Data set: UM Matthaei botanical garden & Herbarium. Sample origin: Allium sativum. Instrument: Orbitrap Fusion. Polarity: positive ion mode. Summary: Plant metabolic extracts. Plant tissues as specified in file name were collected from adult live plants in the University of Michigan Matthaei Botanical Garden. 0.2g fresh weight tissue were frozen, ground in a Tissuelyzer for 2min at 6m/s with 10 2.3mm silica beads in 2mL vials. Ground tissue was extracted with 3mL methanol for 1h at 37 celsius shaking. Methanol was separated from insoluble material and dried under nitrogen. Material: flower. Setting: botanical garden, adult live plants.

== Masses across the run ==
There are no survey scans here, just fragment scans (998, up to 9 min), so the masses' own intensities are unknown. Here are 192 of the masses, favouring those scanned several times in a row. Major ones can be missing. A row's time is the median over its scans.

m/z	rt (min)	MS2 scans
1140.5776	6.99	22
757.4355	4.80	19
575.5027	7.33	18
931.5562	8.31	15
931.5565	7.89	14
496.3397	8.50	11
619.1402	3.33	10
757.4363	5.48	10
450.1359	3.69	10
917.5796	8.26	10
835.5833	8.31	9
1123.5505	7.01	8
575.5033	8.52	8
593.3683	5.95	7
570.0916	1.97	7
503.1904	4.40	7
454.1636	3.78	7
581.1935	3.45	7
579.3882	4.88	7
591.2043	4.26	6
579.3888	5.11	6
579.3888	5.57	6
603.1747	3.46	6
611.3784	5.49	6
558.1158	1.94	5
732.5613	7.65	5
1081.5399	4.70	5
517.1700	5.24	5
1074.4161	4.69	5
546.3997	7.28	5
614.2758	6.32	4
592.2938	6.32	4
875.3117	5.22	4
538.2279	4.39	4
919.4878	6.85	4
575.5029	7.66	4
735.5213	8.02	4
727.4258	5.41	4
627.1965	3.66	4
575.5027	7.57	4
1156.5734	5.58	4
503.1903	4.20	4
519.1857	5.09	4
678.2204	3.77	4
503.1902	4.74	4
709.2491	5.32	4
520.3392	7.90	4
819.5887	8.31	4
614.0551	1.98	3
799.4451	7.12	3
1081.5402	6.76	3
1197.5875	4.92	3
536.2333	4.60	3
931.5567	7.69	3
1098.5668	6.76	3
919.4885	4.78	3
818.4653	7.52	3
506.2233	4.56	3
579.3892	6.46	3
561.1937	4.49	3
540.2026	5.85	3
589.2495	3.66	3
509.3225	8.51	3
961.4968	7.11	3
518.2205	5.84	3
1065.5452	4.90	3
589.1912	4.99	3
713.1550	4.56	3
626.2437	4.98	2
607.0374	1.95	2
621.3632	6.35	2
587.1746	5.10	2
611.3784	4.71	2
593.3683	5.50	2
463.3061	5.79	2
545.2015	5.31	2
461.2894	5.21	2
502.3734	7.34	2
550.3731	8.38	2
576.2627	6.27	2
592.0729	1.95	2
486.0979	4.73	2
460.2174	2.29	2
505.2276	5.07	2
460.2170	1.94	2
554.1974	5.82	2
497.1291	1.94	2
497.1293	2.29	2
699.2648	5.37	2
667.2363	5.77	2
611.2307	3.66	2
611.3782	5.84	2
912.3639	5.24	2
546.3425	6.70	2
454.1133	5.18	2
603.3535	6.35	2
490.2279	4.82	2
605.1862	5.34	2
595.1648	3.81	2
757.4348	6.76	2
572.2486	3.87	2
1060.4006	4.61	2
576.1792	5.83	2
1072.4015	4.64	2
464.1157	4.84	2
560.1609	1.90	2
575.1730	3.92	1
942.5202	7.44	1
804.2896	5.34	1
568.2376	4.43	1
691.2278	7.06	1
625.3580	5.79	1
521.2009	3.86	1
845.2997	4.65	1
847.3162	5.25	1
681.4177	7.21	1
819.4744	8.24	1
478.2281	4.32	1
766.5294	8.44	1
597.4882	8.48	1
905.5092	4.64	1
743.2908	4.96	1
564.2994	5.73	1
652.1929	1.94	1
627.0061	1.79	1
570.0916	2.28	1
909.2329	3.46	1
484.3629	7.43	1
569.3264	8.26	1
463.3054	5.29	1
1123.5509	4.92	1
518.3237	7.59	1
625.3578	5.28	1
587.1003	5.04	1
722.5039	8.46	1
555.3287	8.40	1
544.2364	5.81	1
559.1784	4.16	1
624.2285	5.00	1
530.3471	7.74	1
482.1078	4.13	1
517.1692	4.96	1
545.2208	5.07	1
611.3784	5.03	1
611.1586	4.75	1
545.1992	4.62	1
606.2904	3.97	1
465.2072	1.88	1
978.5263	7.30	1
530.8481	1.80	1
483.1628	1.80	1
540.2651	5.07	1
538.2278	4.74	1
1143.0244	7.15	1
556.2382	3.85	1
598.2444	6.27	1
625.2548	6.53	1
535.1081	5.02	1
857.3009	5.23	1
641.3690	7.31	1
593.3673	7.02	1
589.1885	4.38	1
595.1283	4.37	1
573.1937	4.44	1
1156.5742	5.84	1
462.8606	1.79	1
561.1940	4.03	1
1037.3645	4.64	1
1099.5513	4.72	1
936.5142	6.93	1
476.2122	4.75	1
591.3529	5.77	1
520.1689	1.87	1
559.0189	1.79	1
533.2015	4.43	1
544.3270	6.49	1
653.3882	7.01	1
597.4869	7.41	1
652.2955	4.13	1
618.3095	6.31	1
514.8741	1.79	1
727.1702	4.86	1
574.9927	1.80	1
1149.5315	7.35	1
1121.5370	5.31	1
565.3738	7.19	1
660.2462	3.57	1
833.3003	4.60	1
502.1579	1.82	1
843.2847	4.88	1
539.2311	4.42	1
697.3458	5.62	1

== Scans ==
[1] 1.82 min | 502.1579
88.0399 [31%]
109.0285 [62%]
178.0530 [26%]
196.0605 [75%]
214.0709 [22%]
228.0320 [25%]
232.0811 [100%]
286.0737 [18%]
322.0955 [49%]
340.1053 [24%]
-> [M+H]+ of C18H31NO13S; a weak lead is COC1OC(CSC2(C(=O)O)CC(O)C(NC(C)=O)C(C(O)C(O)CO)O2)C(O)C(O)C1O or something close to it. Estimated probability 0.66.
Peaks: 88.0399 C3H6NO2+; 109.0285 C6H5O2+; 178.0530 C6H12NO3S+; 196.0605 C9H10NO4+; 214.0709 C9H12NO5+; 228.0320 C9H10NO4S+; 232.0811 C9H14NO6+; 322.0955 C12H20NO7S+; 340.1053 C12H22NO8S+

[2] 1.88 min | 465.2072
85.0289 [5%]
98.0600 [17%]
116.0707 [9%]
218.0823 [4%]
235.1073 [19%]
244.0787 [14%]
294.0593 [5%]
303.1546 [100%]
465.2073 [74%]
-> [M+H]+ of C19H32N2O11; a weak lead is COC1=C(NC(CCC(N)=O)COC2OC(CO)C(O)C(O)C2O)CC(O)(CO)CC1=O or something close to it. Estimated probability 0.51.
Chance of each structure for C19H32N2O11 [M+H]+: 0.38 COC1=C(NC(CCC(N)=O)COC2OC(CO)C(O)C(O)C2O)CC(O)(CO)CC1=O; 0.18 COC1=C(NC(CCC(N)=O)COC2C(CO)OC(O)C(O)C2O)CC(O)(CO)CC1=O; 0.03 COC1=C(NC(CO)CCC(N)=O)CC(CO)(OC2C(CO)OC(O)C(O)C2O)CC1=O; 0.41 something else
Peaks: 85.0289 C4H5O2+; 98.0600 C5H8NO+; 116.0707 C5H10NO2+; 235.1073 C12H15N2O3+; 303.1546 C13H23N2O6+; 465.2073 C19H33N2O11+ precursor

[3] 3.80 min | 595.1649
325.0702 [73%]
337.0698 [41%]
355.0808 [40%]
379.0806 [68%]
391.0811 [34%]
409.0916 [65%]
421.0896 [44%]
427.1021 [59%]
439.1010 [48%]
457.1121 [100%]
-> [M+H]+, C27H30O15, O=c1cc(-c2ccc(O)cc2)oc2c(C3OC(CO)C(O)C(O)C3O)c(O)c(C3OC(CO)C(O)C(O)C3O)c(O)c12, Vicenin 2 [level 2]. Compound class: Flavonoids.
Peaks: 325.0702 C18H13O6+; 337.0698 C19H13O6+; 355.0808 C19H15O7+; 427.1021 C22H19O9+; 457.1121 C23H21O10+

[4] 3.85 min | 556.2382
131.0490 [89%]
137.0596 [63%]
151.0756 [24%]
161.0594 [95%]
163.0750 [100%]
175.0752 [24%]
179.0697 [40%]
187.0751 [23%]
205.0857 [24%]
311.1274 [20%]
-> [M+NH4]+ of C26H34O12; a weak lead is COc1cc(C(OC2OC(CO)C(O)C(O)C2O)C(CO)Oc2ccc(C=CCO)cc2OC)ccc1O or something close to it. Estimated probability 0.53.
Peaks: 131.0490 C9H7O+; 137.0596 C8H9O2+; 151.0756 C9H11O2+; 161.0594 C10H9O2+; 163.0750 C10H11O2+; 175.0752 C11H11O2+; 179.0697 C10H11O3+; 187.0751 C12H11O2+; 205.0857 C12H13O3+

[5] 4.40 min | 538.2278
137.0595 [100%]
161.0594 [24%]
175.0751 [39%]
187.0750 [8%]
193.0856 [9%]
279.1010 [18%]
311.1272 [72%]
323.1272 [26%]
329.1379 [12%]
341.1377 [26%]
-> Formula C26H32O11, ion [M+NH4]+. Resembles Dehydrodiconiferyl alcohol 4-O-beta-D-glucopyranoside (C(=CCO)c1cc(OC)c2c(c1)C(CO)C(c1ccc(OC3OC(CO)C(O)C(O)C3O)c(OC)c1)O2) but not peak for peak; possibly an isomer. (Phenylpropanoids and polyketides > 2-arylbenzofuran flavonoids).
Peaks: 137.0595 C8H9O2+; 161.0594 C10H9O2+; 175.0751 C11H11O2+; 187.0750 C12H11O2+; 193.0856 C11H13O3+; 279.1010 C18H15O3+; 311.1272 C19H19O4+; 329.1379 C19H21O5+; 341.1377 C20H21O5+

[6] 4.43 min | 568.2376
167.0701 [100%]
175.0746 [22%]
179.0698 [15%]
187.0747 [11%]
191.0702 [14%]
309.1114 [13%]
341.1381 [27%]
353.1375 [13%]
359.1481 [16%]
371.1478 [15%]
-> [M+NH4]+ of C27H34O12; a weak lead is Scorzonoside, COc1cc(C2Oc3c(OC)cc(C=CCO)cc3C2CO)cc(OC)c1OC1OC(CO)C(O)C(O)C1O or something close to it. Estimated probability 0.52. Class: 2-arylbenzofuran flavonoids.
Chance of each structure for C27H34O12 [M+NH4]+: 0.13 Scorzonoside, COc1cc(C2Oc3c(OC)cc(C=CCO)cc3C2CO)cc(OC)c1OC1OC(CO)C(O)C(O)C1O; 0.04 COc1cc(C2Oc3c(OC)cc(C=CCO)cc3C2COC2OC(CO)C(O)C(O)C2O)cc(OC)c1O; 0.83 something else
Peaks: 167.0701 C9H11O3+; 175.0746 C11H11O2+; 179.0698 C10H11O3+; 187.0747 C12H11O2+; 191.0702 C11H11O3+; 309.1114 C19H17O4+; 341.1381 C20H21O5+; 359.1481 C20H23O6+; 371.1478 C21H23O6+

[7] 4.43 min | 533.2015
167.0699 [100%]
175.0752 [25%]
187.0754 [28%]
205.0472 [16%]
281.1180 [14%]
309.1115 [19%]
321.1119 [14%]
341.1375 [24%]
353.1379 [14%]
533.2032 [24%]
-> Appears at about the same time as scan 6, and the two masses fit one molecule, C27H34O12, as [M+NH4]+ there and [M+H-H2O]+ here. From this scan alone: [M+H-H2O]+ of C27H34O12; a weak lead is COc1cc(C2Oc3c(OC)cc(C=CCO)cc3C2COC2OC(CO)C(O)C(O)C2O)cc(OC)c1O or something close to it. Estimated probability 0.51. Class: 2-arylbenzofuran flavonoids.
Peaks: 167.0699 C9H11O3+; 175.0752 C11H11O2+; 187.0754 C12H11O2+; 281.1180 C18H17O3+; 309.1115 C19H17O4+; 321.1119 C20H17O4+; 341.1375 C20H21O5+; 353.1379 C21H21O5+; 533.2032 C27H33O11+ precursor

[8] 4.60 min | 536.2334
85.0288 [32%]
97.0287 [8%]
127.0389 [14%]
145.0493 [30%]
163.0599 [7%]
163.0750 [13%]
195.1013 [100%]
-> [M+NH4]+ of C23H34O13; a weak lead is C=CCc1cc(OC)c(OC2OC(COC3OC(CO)C(O)C(O)C3O)C(O)C(O)C2O)c(OC)c1 or something close to it. Estimated probability 0.52.
Chance of each structure for C23H34O13 [M+NH4]+: 0.23 C=CCc1cc(OC)c(OC2OC(COC3OC(CO)C(O)C(O)C3O)C(O)C(O)C2O)c(OC)c1; 0.77 something else
Peaks: 85.0288 C4H5O2+; 97.0287 C5H5O2+; 127.0389 C6H7O3+; 145.0493 C6H9O4+; 163.0599 C6H11O5+; 163.0750 C10H11O2+; 195.1013 C11H15O3+

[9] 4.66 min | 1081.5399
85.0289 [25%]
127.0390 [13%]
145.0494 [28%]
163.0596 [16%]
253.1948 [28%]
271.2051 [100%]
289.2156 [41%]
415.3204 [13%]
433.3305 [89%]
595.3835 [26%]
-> [M+H-H2O]+ of C51H86O25; a weak lead is CC(CCC1(O)OC2CC3C4CCC5CC(OC6OC(CO)C(OC7OC(CO)C(O)C(O)C7OC7OC(CO)C(O)C(O)C7O)C(O)C6O)C(O)CC5(C)C4CCC3(C)C2C1C)COC1OC(CO)C(O)C(O)C1O or something close to it. Estimated probability 0.52. Class: Steroids and steroid derivatives.
Peaks: 85.0289 C4H5O2+; 127.0390 C6H7O3+; 145.0494 C6H9O4+; 163.0596 C6H11O5+; 253.1948 C19H25+; 271.2051 C19H27O+; 289.2156 C19H29O2+; 415.3204 C27H43O3+; 433.3305 C27H45O4+; 595.3835 C33H55O9+

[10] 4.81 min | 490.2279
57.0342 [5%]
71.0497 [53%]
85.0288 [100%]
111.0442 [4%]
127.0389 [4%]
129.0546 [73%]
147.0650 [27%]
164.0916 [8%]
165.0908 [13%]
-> [M+NH4]+ of C22H32O11; a weak lead is Eugenol rutinoside, C=CCc1ccc(OC2OC(COC3OC(C)C(O)C(O)C3O)C(O)C(O)C2O)c(OC)c1 or something close to it. Estimated probability 0.52.
Chance of each structure for C22H32O11 [M+NH4]+: 0.35 Eugenol rutinoside, C=CCc1ccc(OC2OC(COC3OC(C)C(O)C(O)C3O)C(O)C(O)C2O)c(OC)c1; 0.65 something else
Peaks: 57.0342 C3H5O+; 71.0497 C4H7O+; 85.0288 C4H5O2+; 111.0442 C6H7O2+; 127.0389 C6H7O3+; 129.0546 C6H9O3+; 147.0650 C6H11O4+; 164.0916 C6H14NO4+; 165.0908 C10H13O2+

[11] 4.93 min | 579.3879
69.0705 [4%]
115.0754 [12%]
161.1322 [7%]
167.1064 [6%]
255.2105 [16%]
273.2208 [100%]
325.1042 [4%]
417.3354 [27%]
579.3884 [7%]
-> Likely Timosaponin a1, CC1CCC2(OC1)OC1CC3C4CCC5CC(OC6OC(CO)C(O)C(O)C6O)CCC5(C)C4CCC3(C)C1C2C or a close isomer (C33H54O8, [M+H]+). Estimated probability 0.90.
Chance of each structure: 0.50 Timosaponin a1, CC1CCC2(OC1)OC1CC3C4CCC5CC(OC6OC(CO)C(O)C(O)C6O)CCC5(C)C4CCC3(C)C1C2C as [M+H]+; 0.05 Asparagoside B, CC(CCC1(O)OC2CC3C4CCC5CC(O)CCC5(C)C4CCC3(C)C2C1C)COC1OC(CO)C(O)C(O)C1O as [M+H-H2O]+; 0.03 CC1CCC2(OC1)OC1CC3C4CCC5CC(OC(O)C(O)=C(O)C(O)CCO)CCC5(C)C4CCC3(C)C1C2C as [M+H]+; 0.42 something else
Peaks: 69.0705 C5H9+; 115.0754 C6H11O2+; 161.1322 C12H17+; 167.1064 C10H15O2+; 255.2105 C19H27+; 273.2208 C19H29O+; 417.3354 C27H45O3+; 579.3884 C33H55O8+ precursor

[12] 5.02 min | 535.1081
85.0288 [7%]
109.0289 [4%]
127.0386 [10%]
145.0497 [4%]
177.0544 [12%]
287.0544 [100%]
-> Likely UNII-Y21Y84KXUM, O=C(O)CC(=O)OCC1OC(Oc2c(-c3ccc(O)cc3)oc3cc(O)cc(O)c3c2=O)C(O)C(O)C1O or a close isomer (C24H22O14, [M+H]+). Estimated probability 0.73. Class: Flavonoids.
Peaks: 85.0288 C4H5O2+; 109.0289 C6H5O2+; 127.0386 C6H7O3+; 145.0497 C6H9O4+; 177.0544 C10H9O3+; 287.0544 C15H11O6+

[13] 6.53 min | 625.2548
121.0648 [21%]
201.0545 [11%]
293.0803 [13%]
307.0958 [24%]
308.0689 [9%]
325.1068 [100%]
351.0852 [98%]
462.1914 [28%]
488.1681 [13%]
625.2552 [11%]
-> Likely Grossamide or its isomer, COc1cc(C2Oc3c(OC)cc(C=CC(=O)NCCc4ccc(O)cc4)cc3C2C(=O)NCCc2ccc(O)cc2)ccc1O or a close isomer (C36H36N2O8, [M+H]+). Estimated probability 0.86. Class: 2-arylbenzofuran flavonoids.
Chance of each structure for C36H36N2O8 [M+H]+: 0.36 Grossamide or its isomer, COc1cc(C2Oc3c(OC)cc(C=CC(=O)NCCc4ccc(O)cc4)cc3C2C(=O)NCCc2ccc(O)cc2)ccc1O; 0.05 COc1cc(C=C(C(=O)NCCc2ccc(O)cc2)C(=Cc2ccc(O)c(OC)c2)C(=O)NCCc2ccc(O)cc2)ccc1O; 0.03 COc1cc(O)cc(C2Oc3c(OC)cc(C=CC(=O)NCCc4ccc(O)cc4)cc3C2C(=O)NCCc2ccc(O)cc2)c1; 0.56 something else
Peaks: 121.0648 C8H9O+; 201.0545 C12H9O3+; 293.0803 C18H13O4+; 307.0958 C19H15O4+; 325.1068 C19H17O5+; 351.0852 C20H15O6+; 462.1914 C27H28NO6+; 488.1681 C28H26NO7+; 625.2552 C36H37N2O8+ precursor

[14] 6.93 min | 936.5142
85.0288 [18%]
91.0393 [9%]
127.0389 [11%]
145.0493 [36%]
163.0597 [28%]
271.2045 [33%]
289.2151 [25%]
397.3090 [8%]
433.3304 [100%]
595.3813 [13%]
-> [M+NH4]+ of C45H74O19; a weak lead is CC1CCC2(OC1)OC1CC3C4CCC5CC(OC6OC(CO)C(OC7OC(CO)C(O)C(O)C7OC7OC(CO)C(O)C(O)C7O)C(O)C6O)C(O)CC5(C)C4CCC3(C)C1C2C or something close to it. Estimated probability 0.52. Class: Steroids and steroid derivatives.
Peaks: 85.0288 C4H5O2+; 91.0393 C3H7O3+; 127.0389 C6H7O3+; 145.0493 C6H9O4+; 163.0597 C6H11O5+; 271.2045 C19H27O+; 289.2151 C19H29O2+; 397.3090 C27H41O2+; 433.3304 C27H45O4+; 595.3813 C33H55O9+

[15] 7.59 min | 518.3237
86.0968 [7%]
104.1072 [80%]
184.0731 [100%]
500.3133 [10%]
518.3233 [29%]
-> Fragments are those of a lysophosphatidylcholine. Mass fits LPC 18:3, C26H48NO7P, as [M+H]+.
Peaks: 86.0968 C5H12N+; 104.1072 C5H14NO+; 184.0731 C5H15NO4P+; 500.3133 C26H47NO6P+; 518.3233 C26H49NO7P+ precursor

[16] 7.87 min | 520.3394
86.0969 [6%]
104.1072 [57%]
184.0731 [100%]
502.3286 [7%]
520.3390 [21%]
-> Lipid: LPC 18:2 (C26H50NO7P, [M+H]+).
Peaks: 86.0969 C5H12N+; 104.1072 C5H14NO+; 184.0731 C5H15NO4P+; 502.3286 C26H49NO6P+; 520.3390 C26H51NO7P+ precursor

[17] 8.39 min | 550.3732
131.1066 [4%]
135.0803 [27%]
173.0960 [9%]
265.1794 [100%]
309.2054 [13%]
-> Tentatively CCCCOCCOCC(O)COc1ccc(C(C)(C)c2ccc(OCC(O)COCCCC)cc2)cc1 (C31H48O7, [M+NH4]+). Estimated probability 0.65. Class: Benzene and substituted derivatives.
Chance of each structure for C31H48O7 [M+NH4]+: 0.65 CCCCOCCOCC(O)COc1ccc(C(C)(C)c2ccc(OCC(O)COCCCC)cc2)cc1; 0.03 CC(C)COCCOCC(O)COc1ccc(C(C)(C)c2ccc(OCC(O)COCC(C)C)cc2)cc1 (in silico); 0.32 something else
Peaks: 131.1066 C7H15O2+; 135.0803 C9H11O+; 173.0960 C12H13O+; 265.1794 C16H25O3+; 309.2054 C18H29O4+

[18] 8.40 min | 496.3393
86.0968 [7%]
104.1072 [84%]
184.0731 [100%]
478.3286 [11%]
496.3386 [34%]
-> Lipid: LPC 16:0 (C24H50NO7P, [M+H]+).
Peaks: 86.0968 C5H12N+; 104.1072 C5H14NO+; 184.0731 C5H15NO4P+; 478.3286 C24H49NO6P+; 496.3386 C24H51NO7P+ precursor

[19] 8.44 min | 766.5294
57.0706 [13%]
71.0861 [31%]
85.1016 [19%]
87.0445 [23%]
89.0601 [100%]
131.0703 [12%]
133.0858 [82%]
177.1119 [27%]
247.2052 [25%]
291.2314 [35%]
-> [M+NH4]+ of C39H72O13; a weak lead is CCCCCCCCCc1ccc(OCCOCCOCCOCCOCCOCCOCCOCCOCCOCCOCCOCCO)cc1 or something close to it. Estimated probability 0.52.
Chance of each structure for C39H72O13 [M+NH4]+: 0.33 CCCCCCCCCc1ccc(OCCOCCOCCOCCOCCOCCOCCOCCOCCOCCOCCOCCO)cc1; 0.04 CCCCCCC(C)(C)c1ccc(OCCOCCOCCOCCOCCOCCOCCOCCOCCOCCOCCOCCO)cc1; 0.63 something else
Peaks: 57.0706 C4H9+; 71.0861 C5H11+; 85.1016 C6H13+; 87.0445 C4H7O2+; 89.0601 C4H9O2+; 131.0703 C6H11O3+; 133.0858 C6H13O3+; 177.1119 C8H17O4+; 247.2052 C17H27O+; 291.2314 C19H31O2+

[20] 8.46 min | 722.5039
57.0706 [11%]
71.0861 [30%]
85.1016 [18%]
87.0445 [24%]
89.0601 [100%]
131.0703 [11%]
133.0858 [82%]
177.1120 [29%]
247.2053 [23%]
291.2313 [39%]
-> [M+NH4]+ of C37H68O12; a weak lead is CCCCCCCCCc1ccc(OCCOCCOCCOCCOCCOCCOCCOCCOCCOCCOCCO)cc1 or something close to it. Estimated probability 0.52. Class: Phenol ethers.
Chance of each structure for C37H68O12 [M+NH4]+: 0.37 CCCCCCCCCc1ccc(OCCOCCOCCOCCOCCOCCOCCOCCOCCOCCOCCO)cc1; 0.11 CCCCCCC(C)(C)c1ccc(OCCOCCOCCOCCOCCOCCOCCOCCOCCOCCOCCO)cc1; 0.06 CCC(C)CCC(CC)c1ccc(OCCOCCOCCOCCOCCOCCOCCOCCOCCOCCOCCO)cc1; 0.46 something else
Peaks: 57.0706 C4H9+; 71.0861 C5H11+; 85.1016 C6H13+; 87.0445 C4H7O2+; 89.0601 C4H9O2+; 131.0703 C6H11O3+; 133.0858 C6H13O3+; 177.1120 C8H17O4+; 247.2053 C17H27O+; 291.2313 C19H31O2+

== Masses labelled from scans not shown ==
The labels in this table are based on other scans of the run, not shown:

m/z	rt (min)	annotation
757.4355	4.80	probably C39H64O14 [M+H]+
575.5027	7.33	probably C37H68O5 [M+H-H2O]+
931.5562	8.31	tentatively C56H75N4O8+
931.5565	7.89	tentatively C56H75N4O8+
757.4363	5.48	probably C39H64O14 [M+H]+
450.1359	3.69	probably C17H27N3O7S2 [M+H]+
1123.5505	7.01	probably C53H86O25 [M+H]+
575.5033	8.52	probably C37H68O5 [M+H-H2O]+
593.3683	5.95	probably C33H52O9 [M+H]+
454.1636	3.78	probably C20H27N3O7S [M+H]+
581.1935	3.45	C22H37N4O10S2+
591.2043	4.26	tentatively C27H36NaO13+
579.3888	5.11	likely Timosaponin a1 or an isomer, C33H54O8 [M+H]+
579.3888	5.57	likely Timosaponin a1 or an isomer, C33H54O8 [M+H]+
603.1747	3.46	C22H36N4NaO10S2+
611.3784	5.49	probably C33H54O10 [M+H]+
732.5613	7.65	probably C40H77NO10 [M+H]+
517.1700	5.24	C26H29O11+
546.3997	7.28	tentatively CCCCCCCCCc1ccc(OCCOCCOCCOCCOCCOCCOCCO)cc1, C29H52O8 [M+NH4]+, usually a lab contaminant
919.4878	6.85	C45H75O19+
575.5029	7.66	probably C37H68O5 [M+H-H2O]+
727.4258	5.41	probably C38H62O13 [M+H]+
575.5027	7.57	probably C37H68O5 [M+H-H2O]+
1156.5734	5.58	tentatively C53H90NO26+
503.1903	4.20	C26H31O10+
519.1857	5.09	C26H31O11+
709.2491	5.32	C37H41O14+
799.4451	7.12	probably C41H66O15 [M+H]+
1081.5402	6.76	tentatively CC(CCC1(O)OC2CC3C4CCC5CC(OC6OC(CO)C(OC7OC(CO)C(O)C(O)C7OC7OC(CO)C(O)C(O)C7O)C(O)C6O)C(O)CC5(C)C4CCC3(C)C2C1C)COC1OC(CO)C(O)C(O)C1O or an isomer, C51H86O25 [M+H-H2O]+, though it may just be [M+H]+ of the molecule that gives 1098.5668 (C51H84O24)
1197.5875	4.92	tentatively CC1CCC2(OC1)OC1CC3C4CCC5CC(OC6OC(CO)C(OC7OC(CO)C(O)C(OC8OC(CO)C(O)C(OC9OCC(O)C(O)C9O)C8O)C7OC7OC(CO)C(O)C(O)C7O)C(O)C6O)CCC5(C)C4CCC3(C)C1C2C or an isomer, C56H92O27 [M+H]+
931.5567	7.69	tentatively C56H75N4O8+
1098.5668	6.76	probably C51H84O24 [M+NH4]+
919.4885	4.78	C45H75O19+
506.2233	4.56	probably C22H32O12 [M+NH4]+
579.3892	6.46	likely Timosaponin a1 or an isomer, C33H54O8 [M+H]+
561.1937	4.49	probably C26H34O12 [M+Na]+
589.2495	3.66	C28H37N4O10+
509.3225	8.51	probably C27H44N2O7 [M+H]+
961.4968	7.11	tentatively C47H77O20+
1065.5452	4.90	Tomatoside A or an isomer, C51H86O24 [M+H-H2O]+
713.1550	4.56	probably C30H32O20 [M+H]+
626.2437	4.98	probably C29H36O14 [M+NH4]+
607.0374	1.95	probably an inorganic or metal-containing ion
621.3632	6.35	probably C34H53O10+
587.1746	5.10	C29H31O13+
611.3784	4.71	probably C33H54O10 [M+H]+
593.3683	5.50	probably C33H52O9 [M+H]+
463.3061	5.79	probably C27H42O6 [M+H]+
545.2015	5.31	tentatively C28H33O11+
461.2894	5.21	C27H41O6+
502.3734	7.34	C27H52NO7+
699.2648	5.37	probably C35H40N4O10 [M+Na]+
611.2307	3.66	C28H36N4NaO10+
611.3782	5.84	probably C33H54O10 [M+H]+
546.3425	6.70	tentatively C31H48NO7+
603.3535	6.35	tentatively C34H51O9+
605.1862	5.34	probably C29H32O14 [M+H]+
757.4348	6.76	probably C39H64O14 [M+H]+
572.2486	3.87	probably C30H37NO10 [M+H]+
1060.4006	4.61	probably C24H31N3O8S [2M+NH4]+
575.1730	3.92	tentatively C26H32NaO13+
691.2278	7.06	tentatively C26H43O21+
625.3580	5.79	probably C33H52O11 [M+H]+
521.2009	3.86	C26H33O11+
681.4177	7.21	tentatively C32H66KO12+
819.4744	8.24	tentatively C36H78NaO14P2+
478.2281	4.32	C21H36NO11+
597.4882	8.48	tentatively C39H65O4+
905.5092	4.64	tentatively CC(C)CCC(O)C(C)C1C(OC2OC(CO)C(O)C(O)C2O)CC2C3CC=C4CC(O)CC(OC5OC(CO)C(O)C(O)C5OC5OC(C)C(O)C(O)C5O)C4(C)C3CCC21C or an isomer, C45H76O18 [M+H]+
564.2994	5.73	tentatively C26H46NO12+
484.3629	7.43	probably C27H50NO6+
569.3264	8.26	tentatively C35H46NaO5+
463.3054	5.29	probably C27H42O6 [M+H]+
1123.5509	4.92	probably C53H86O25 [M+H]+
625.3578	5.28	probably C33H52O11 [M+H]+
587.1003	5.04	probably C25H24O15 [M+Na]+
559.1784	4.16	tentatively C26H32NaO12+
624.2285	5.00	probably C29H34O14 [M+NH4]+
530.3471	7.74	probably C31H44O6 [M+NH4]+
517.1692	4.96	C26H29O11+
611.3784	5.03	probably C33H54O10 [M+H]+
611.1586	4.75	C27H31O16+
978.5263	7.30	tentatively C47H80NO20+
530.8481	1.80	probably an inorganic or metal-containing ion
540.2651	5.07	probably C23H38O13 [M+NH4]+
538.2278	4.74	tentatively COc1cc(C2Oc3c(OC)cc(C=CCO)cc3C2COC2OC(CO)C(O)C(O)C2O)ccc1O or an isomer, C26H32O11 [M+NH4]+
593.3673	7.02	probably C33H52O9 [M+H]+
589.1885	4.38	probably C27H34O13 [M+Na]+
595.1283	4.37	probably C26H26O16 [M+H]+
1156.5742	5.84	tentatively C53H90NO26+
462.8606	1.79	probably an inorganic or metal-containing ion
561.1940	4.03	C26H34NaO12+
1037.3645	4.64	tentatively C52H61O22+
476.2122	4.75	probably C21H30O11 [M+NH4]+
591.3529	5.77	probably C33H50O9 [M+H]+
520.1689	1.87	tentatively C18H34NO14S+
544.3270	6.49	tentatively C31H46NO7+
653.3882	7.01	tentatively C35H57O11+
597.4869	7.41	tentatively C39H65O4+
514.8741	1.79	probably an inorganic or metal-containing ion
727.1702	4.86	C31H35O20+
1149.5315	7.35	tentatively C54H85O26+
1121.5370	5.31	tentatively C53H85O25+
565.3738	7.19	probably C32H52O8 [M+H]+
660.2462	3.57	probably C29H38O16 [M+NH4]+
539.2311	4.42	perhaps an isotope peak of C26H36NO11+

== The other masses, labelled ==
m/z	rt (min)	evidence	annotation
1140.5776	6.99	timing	probably [M+NH4]+ of the molecule that gives 1123.5505 (C53H86O25)
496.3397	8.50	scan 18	LPC 16:0, C24H50NO7P [M+H]+
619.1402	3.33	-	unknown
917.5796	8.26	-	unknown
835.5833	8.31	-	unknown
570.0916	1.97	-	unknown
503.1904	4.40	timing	probably [M+H-H2O]+ of the molecule that gives 538.2279 (C26H32O11)
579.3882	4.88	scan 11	likely Timosaponin a1 or an isomer, C33H54O8 [M+H]+
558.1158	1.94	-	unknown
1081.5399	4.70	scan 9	tentatively CC(CCC1(O)OC2CC3C4CCC5CC(OC6OC(CO)C(OC7OC(CO)C(O)C(O)C7OC7OC(CO)C(O)C(O)C7O)C(O)C6O)C(O)CC5(C)C4CCC3(C)C2C1C)COC1OC(CO)C(O)C(O)C1O or an isomer, C51H86O25 [M+H-H2O]+
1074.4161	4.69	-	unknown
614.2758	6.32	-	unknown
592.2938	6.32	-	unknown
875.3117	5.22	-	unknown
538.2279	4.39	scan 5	tentatively Dehydrodiconiferyl alcohol 4-O-beta-D-glucopyranoside or an isomer, C26H32O11 [M+NH4]+
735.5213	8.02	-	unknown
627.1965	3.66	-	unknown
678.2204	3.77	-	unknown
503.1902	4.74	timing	probably [M+H-H2O]+ of the molecule that gives 538.2278 (C26H32O11)
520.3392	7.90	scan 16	LPC 18:2, C26H50NO7P [M+H]+
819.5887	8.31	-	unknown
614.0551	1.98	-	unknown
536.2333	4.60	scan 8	tentatively C=CCc1cc(OC)c(OC2OC(COC3OC(CO)C(O)C(O)C3O)C(O)C(O)C2O)c(OC)c1 or an isomer, C23H34O13 [M+NH4]+
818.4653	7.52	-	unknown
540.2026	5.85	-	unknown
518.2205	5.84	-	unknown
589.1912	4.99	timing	probably [M+H-H2O]+ of the molecule that gives 624.2285 (C29H34O14)
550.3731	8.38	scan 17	tentatively CCCCOCCOCC(O)COc1ccc(C(C)(C)c2ccc(OCC(O)COCCCC)cc2)cc1, C31H48O7 [M+NH4]+, usually a lab contaminant
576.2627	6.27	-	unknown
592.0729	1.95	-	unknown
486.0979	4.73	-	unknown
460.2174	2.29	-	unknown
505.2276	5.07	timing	probably [M+H-H2O]+ of the molecule that gives 540.2651 (C23H38O13)
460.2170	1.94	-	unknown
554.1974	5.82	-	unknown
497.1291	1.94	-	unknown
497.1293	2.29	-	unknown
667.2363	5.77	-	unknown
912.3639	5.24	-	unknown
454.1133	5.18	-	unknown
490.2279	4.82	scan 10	tentatively Eugenol rutinoside or an isomer, C22H32O11 [M+NH4]+
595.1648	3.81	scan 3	putatively Vicenin 2, C27H30O15 [M+H]+
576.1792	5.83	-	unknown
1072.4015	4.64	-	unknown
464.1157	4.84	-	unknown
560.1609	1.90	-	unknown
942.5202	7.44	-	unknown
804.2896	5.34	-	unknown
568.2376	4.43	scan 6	tentatively Scorzonoside or an isomer, C27H34O12 [M+NH4]+
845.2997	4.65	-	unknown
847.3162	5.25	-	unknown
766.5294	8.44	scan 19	tentatively CCCCCCCCCc1ccc(OCCOCCOCCOCCOCCOCCOCCOCCOCCOCCOCCOCCO)cc1 or an isomer, C39H72O13 [M+NH4]+, usually a lab contaminant
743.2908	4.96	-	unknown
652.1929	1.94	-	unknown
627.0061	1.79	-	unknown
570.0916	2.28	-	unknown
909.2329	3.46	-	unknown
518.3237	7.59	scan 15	LPC 18:3, C26H48NO7P [M+H]+
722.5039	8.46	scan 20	tentatively CCCCCCCCCc1ccc(OCCOCCOCCOCCOCCOCCOCCOCCOCCOCCOCCO)cc1 or an isomer, C37H68O12 [M+NH4]+, usually a lab contaminant
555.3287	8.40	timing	probably [M+Na]+ of the molecule that gives 550.3731 (C31H48O7), usually a lab contaminant
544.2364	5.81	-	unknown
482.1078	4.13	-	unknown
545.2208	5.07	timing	probably [M+Na]+ of the molecule that gives 540.2651 (C23H38O13)
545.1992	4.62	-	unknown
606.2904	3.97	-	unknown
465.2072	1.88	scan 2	tentatively COC1=C(NC(CCC(N)=O)COC2OC(CO)C(O)C(O)C2O)CC(O)(CO)CC1=O or an isomer, C19H32N2O11 [M+H]+
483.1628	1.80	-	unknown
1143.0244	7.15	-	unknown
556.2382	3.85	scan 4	tentatively COc1cc(C(OC2OC(CO)C(O)C(O)C2O)C(CO)Oc2ccc(C=CCO)cc2OC)ccc1O or an isomer, C26H34O12 [M+NH4]+
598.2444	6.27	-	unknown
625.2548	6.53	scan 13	likely Grossamide or its isomer, C36H36N2O8 [M+H]+
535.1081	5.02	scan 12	likely UNII-Y21Y84KXUM or an isomer, C24H22O14 [M+H]+
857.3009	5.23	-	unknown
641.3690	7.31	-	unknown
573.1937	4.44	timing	probably [M+Na]+ of the molecule that gives 568.2376 (tentatively Scorzonoside or an isomer)
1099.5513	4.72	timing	probably [M+H]+ of the molecule that gives 1081.5399 (C51H86O25)
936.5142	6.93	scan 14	tentatively CC1CCC2(OC1)OC1CC3C4CCC5CC(OC6OC(CO)C(OC7OC(CO)C(O)C(O)C7OC7OC(CO)C(O)C(O)C7O)C(O)C6O)C(O)CC5(C)C4CCC3(C)C1C2C or an isomer, C45H74O19 [M+NH4]+
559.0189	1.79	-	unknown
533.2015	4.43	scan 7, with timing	tentatively COc1cc(C2Oc3c(OC)cc(C=CCO)cc3C2COC2OC(CO)C(O)C(O)C2O)cc(OC)c1O or an isomer, C27H34O12 [M+H-H2O]+, though it may just be [M+H-H2O]+ of the molecule that gives 568.2376 (tentatively Scorzonoside or an isomer)
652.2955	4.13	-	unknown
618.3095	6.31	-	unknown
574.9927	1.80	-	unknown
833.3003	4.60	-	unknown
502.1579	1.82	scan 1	tentatively COC1OC(CSC2(C(=O)O)CC(O)C(NC(C)=O)C(C(O)C(O)CO)O2)C(O)C(O)C1O or an isomer, C18H31NO13S [M+H]+
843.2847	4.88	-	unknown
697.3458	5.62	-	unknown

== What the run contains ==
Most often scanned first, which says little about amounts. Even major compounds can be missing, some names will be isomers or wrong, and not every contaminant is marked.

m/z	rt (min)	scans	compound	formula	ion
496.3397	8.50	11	LPC 16:0	C24H50NO7P	[M+H]+
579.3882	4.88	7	likely Timosaponin a1 or an isomer	C33H54O8	[M+H]+
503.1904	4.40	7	tentatively Dehydrodiconiferyl alcohol 4-O-beta-D-glucopyranoside or an isomer	C26H32O11	probably [M+H-H2O]+
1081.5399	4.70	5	tentatively CC(CCC1(O)OC2CC3C4CCC5CC(OC6OC(CO)C(OC7OC(CO)C(O)C(O)C7OC7OC(CO)C(O)C(O)C7O)C(O)C6O)C(O)CC5(C)C4CCC3(C)C2C1C)COC1OC(CO)C(O)C(O)C1O or an isomer	C51H86O25	[M+H-H2O]+
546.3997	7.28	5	tentatively CCCCCCCCCc1ccc(OCCOCCOCCOCCOCCOCCOCCO)cc1, usually a lab contaminant	C29H52O8	[M+NH4]+
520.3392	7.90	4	LPC 18:2	C26H50NO7P	[M+H]+
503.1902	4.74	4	tentatively COc1cc(C2Oc3c(OC)cc(C=CCO)cc3C2COC2OC(CO)C(O)C(O)C2O)ccc1O or an isomer	C26H32O11	probably [M+H-H2O]+
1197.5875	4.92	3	tentatively CC1CCC2(OC1)OC1CC3C4CCC5CC(OC6OC(CO)C(OC7OC(CO)C(O)C(OC8OC(CO)C(O)C(OC9OCC(O)C(O)C9O)C8O)C7OC7OC(CO)C(O)C(O)C7O)C(O)C6O)CCC5(C)C4CCC3(C)C1C2C or an isomer	C56H92O27	[M+H]+
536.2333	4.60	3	tentatively C=CCc1cc(OC)c(OC2OC(COC3OC(CO)C(O)C(O)C3O)C(O)C(O)C2O)c(OC)c1 or an isomer	C23H34O13	[M+NH4]+
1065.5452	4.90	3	Tomatoside A or an isomer	C51H86O24	[M+H-H2O]+
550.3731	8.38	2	tentatively CCCCOCCOCC(O)COc1ccc(C(C)(C)c2ccc(OCC(O)COCCCC)cc2)cc1, usually a lab contaminant	C31H48O7	[M+NH4]+
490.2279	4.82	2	tentatively Eugenol rutinoside or an isomer	C22H32O11	[M+NH4]+
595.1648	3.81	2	putatively Vicenin 2	C27H30O15	[M+H]+
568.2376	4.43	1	tentatively Scorzonoside or an isomer	C27H34O12	[M+NH4]+
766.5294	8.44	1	tentatively CCCCCCCCCc1ccc(OCCOCCOCCOCCOCCOCCOCCOCCOCCOCCOCCOCCO)cc1 or an isomer, usually a lab contaminant	C39H72O13	[M+NH4]+
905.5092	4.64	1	tentatively CC(C)CCC(O)C(C)C1C(OC2OC(CO)C(O)C(O)C2O)CC2C3CC=C4CC(O)CC(OC5OC(CO)C(O)C(O)C5OC5OC(C)C(O)C(O)C5O)C4(C)C3CCC21C or an isomer	C45H76O18	[M+H]+
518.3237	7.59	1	LPC 18:3	C26H48NO7P	[M+H]+
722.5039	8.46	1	tentatively CCCCCCCCCc1ccc(OCCOCCOCCOCCOCCOCCOCCOCCOCCOCCOCCO)cc1 or an isomer, usually a lab contaminant	C37H68O12	[M+NH4]+
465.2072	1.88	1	tentatively COC1=C(NC(CCC(N)=O)COC2OC(CO)C(O)C(O)C2O)CC(O)(CO)CC1=O or an isomer	C19H32N2O11	[M+H]+
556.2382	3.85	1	tentatively COc1cc(C(OC2OC(CO)C(O)C(O)C2O)C(CO)Oc2ccc(C=CCO)cc2OC)ccc1O or an isomer	C26H34O12	[M+NH4]+
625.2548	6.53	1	likely Grossamide or its isomer	C36H36N2O8	[M+H]+
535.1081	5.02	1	likely UNII-Y21Y84KXUM or an isomer	C24H22O14	[M+H]+
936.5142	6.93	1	tentatively CC1CCC2(OC1)OC1CC3C4CCC5CC(OC6OC(CO)C(OC7OC(CO)C(O)C(O)C7OC7OC(CO)C(O)C(O)C7O)C(O)C6O)C(O)CC5(C)C4CCC3(C)C1C2C or an isomer	C45H74O19	[M+NH4]+
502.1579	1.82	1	tentatively COC1OC(CSC2(C(=O)O)CC(O)C(NC(C)=O)C(C(O)C(O)CO)O2)C(O)C(O)C1O or an isomer	C18H31NO13S	[M+H]+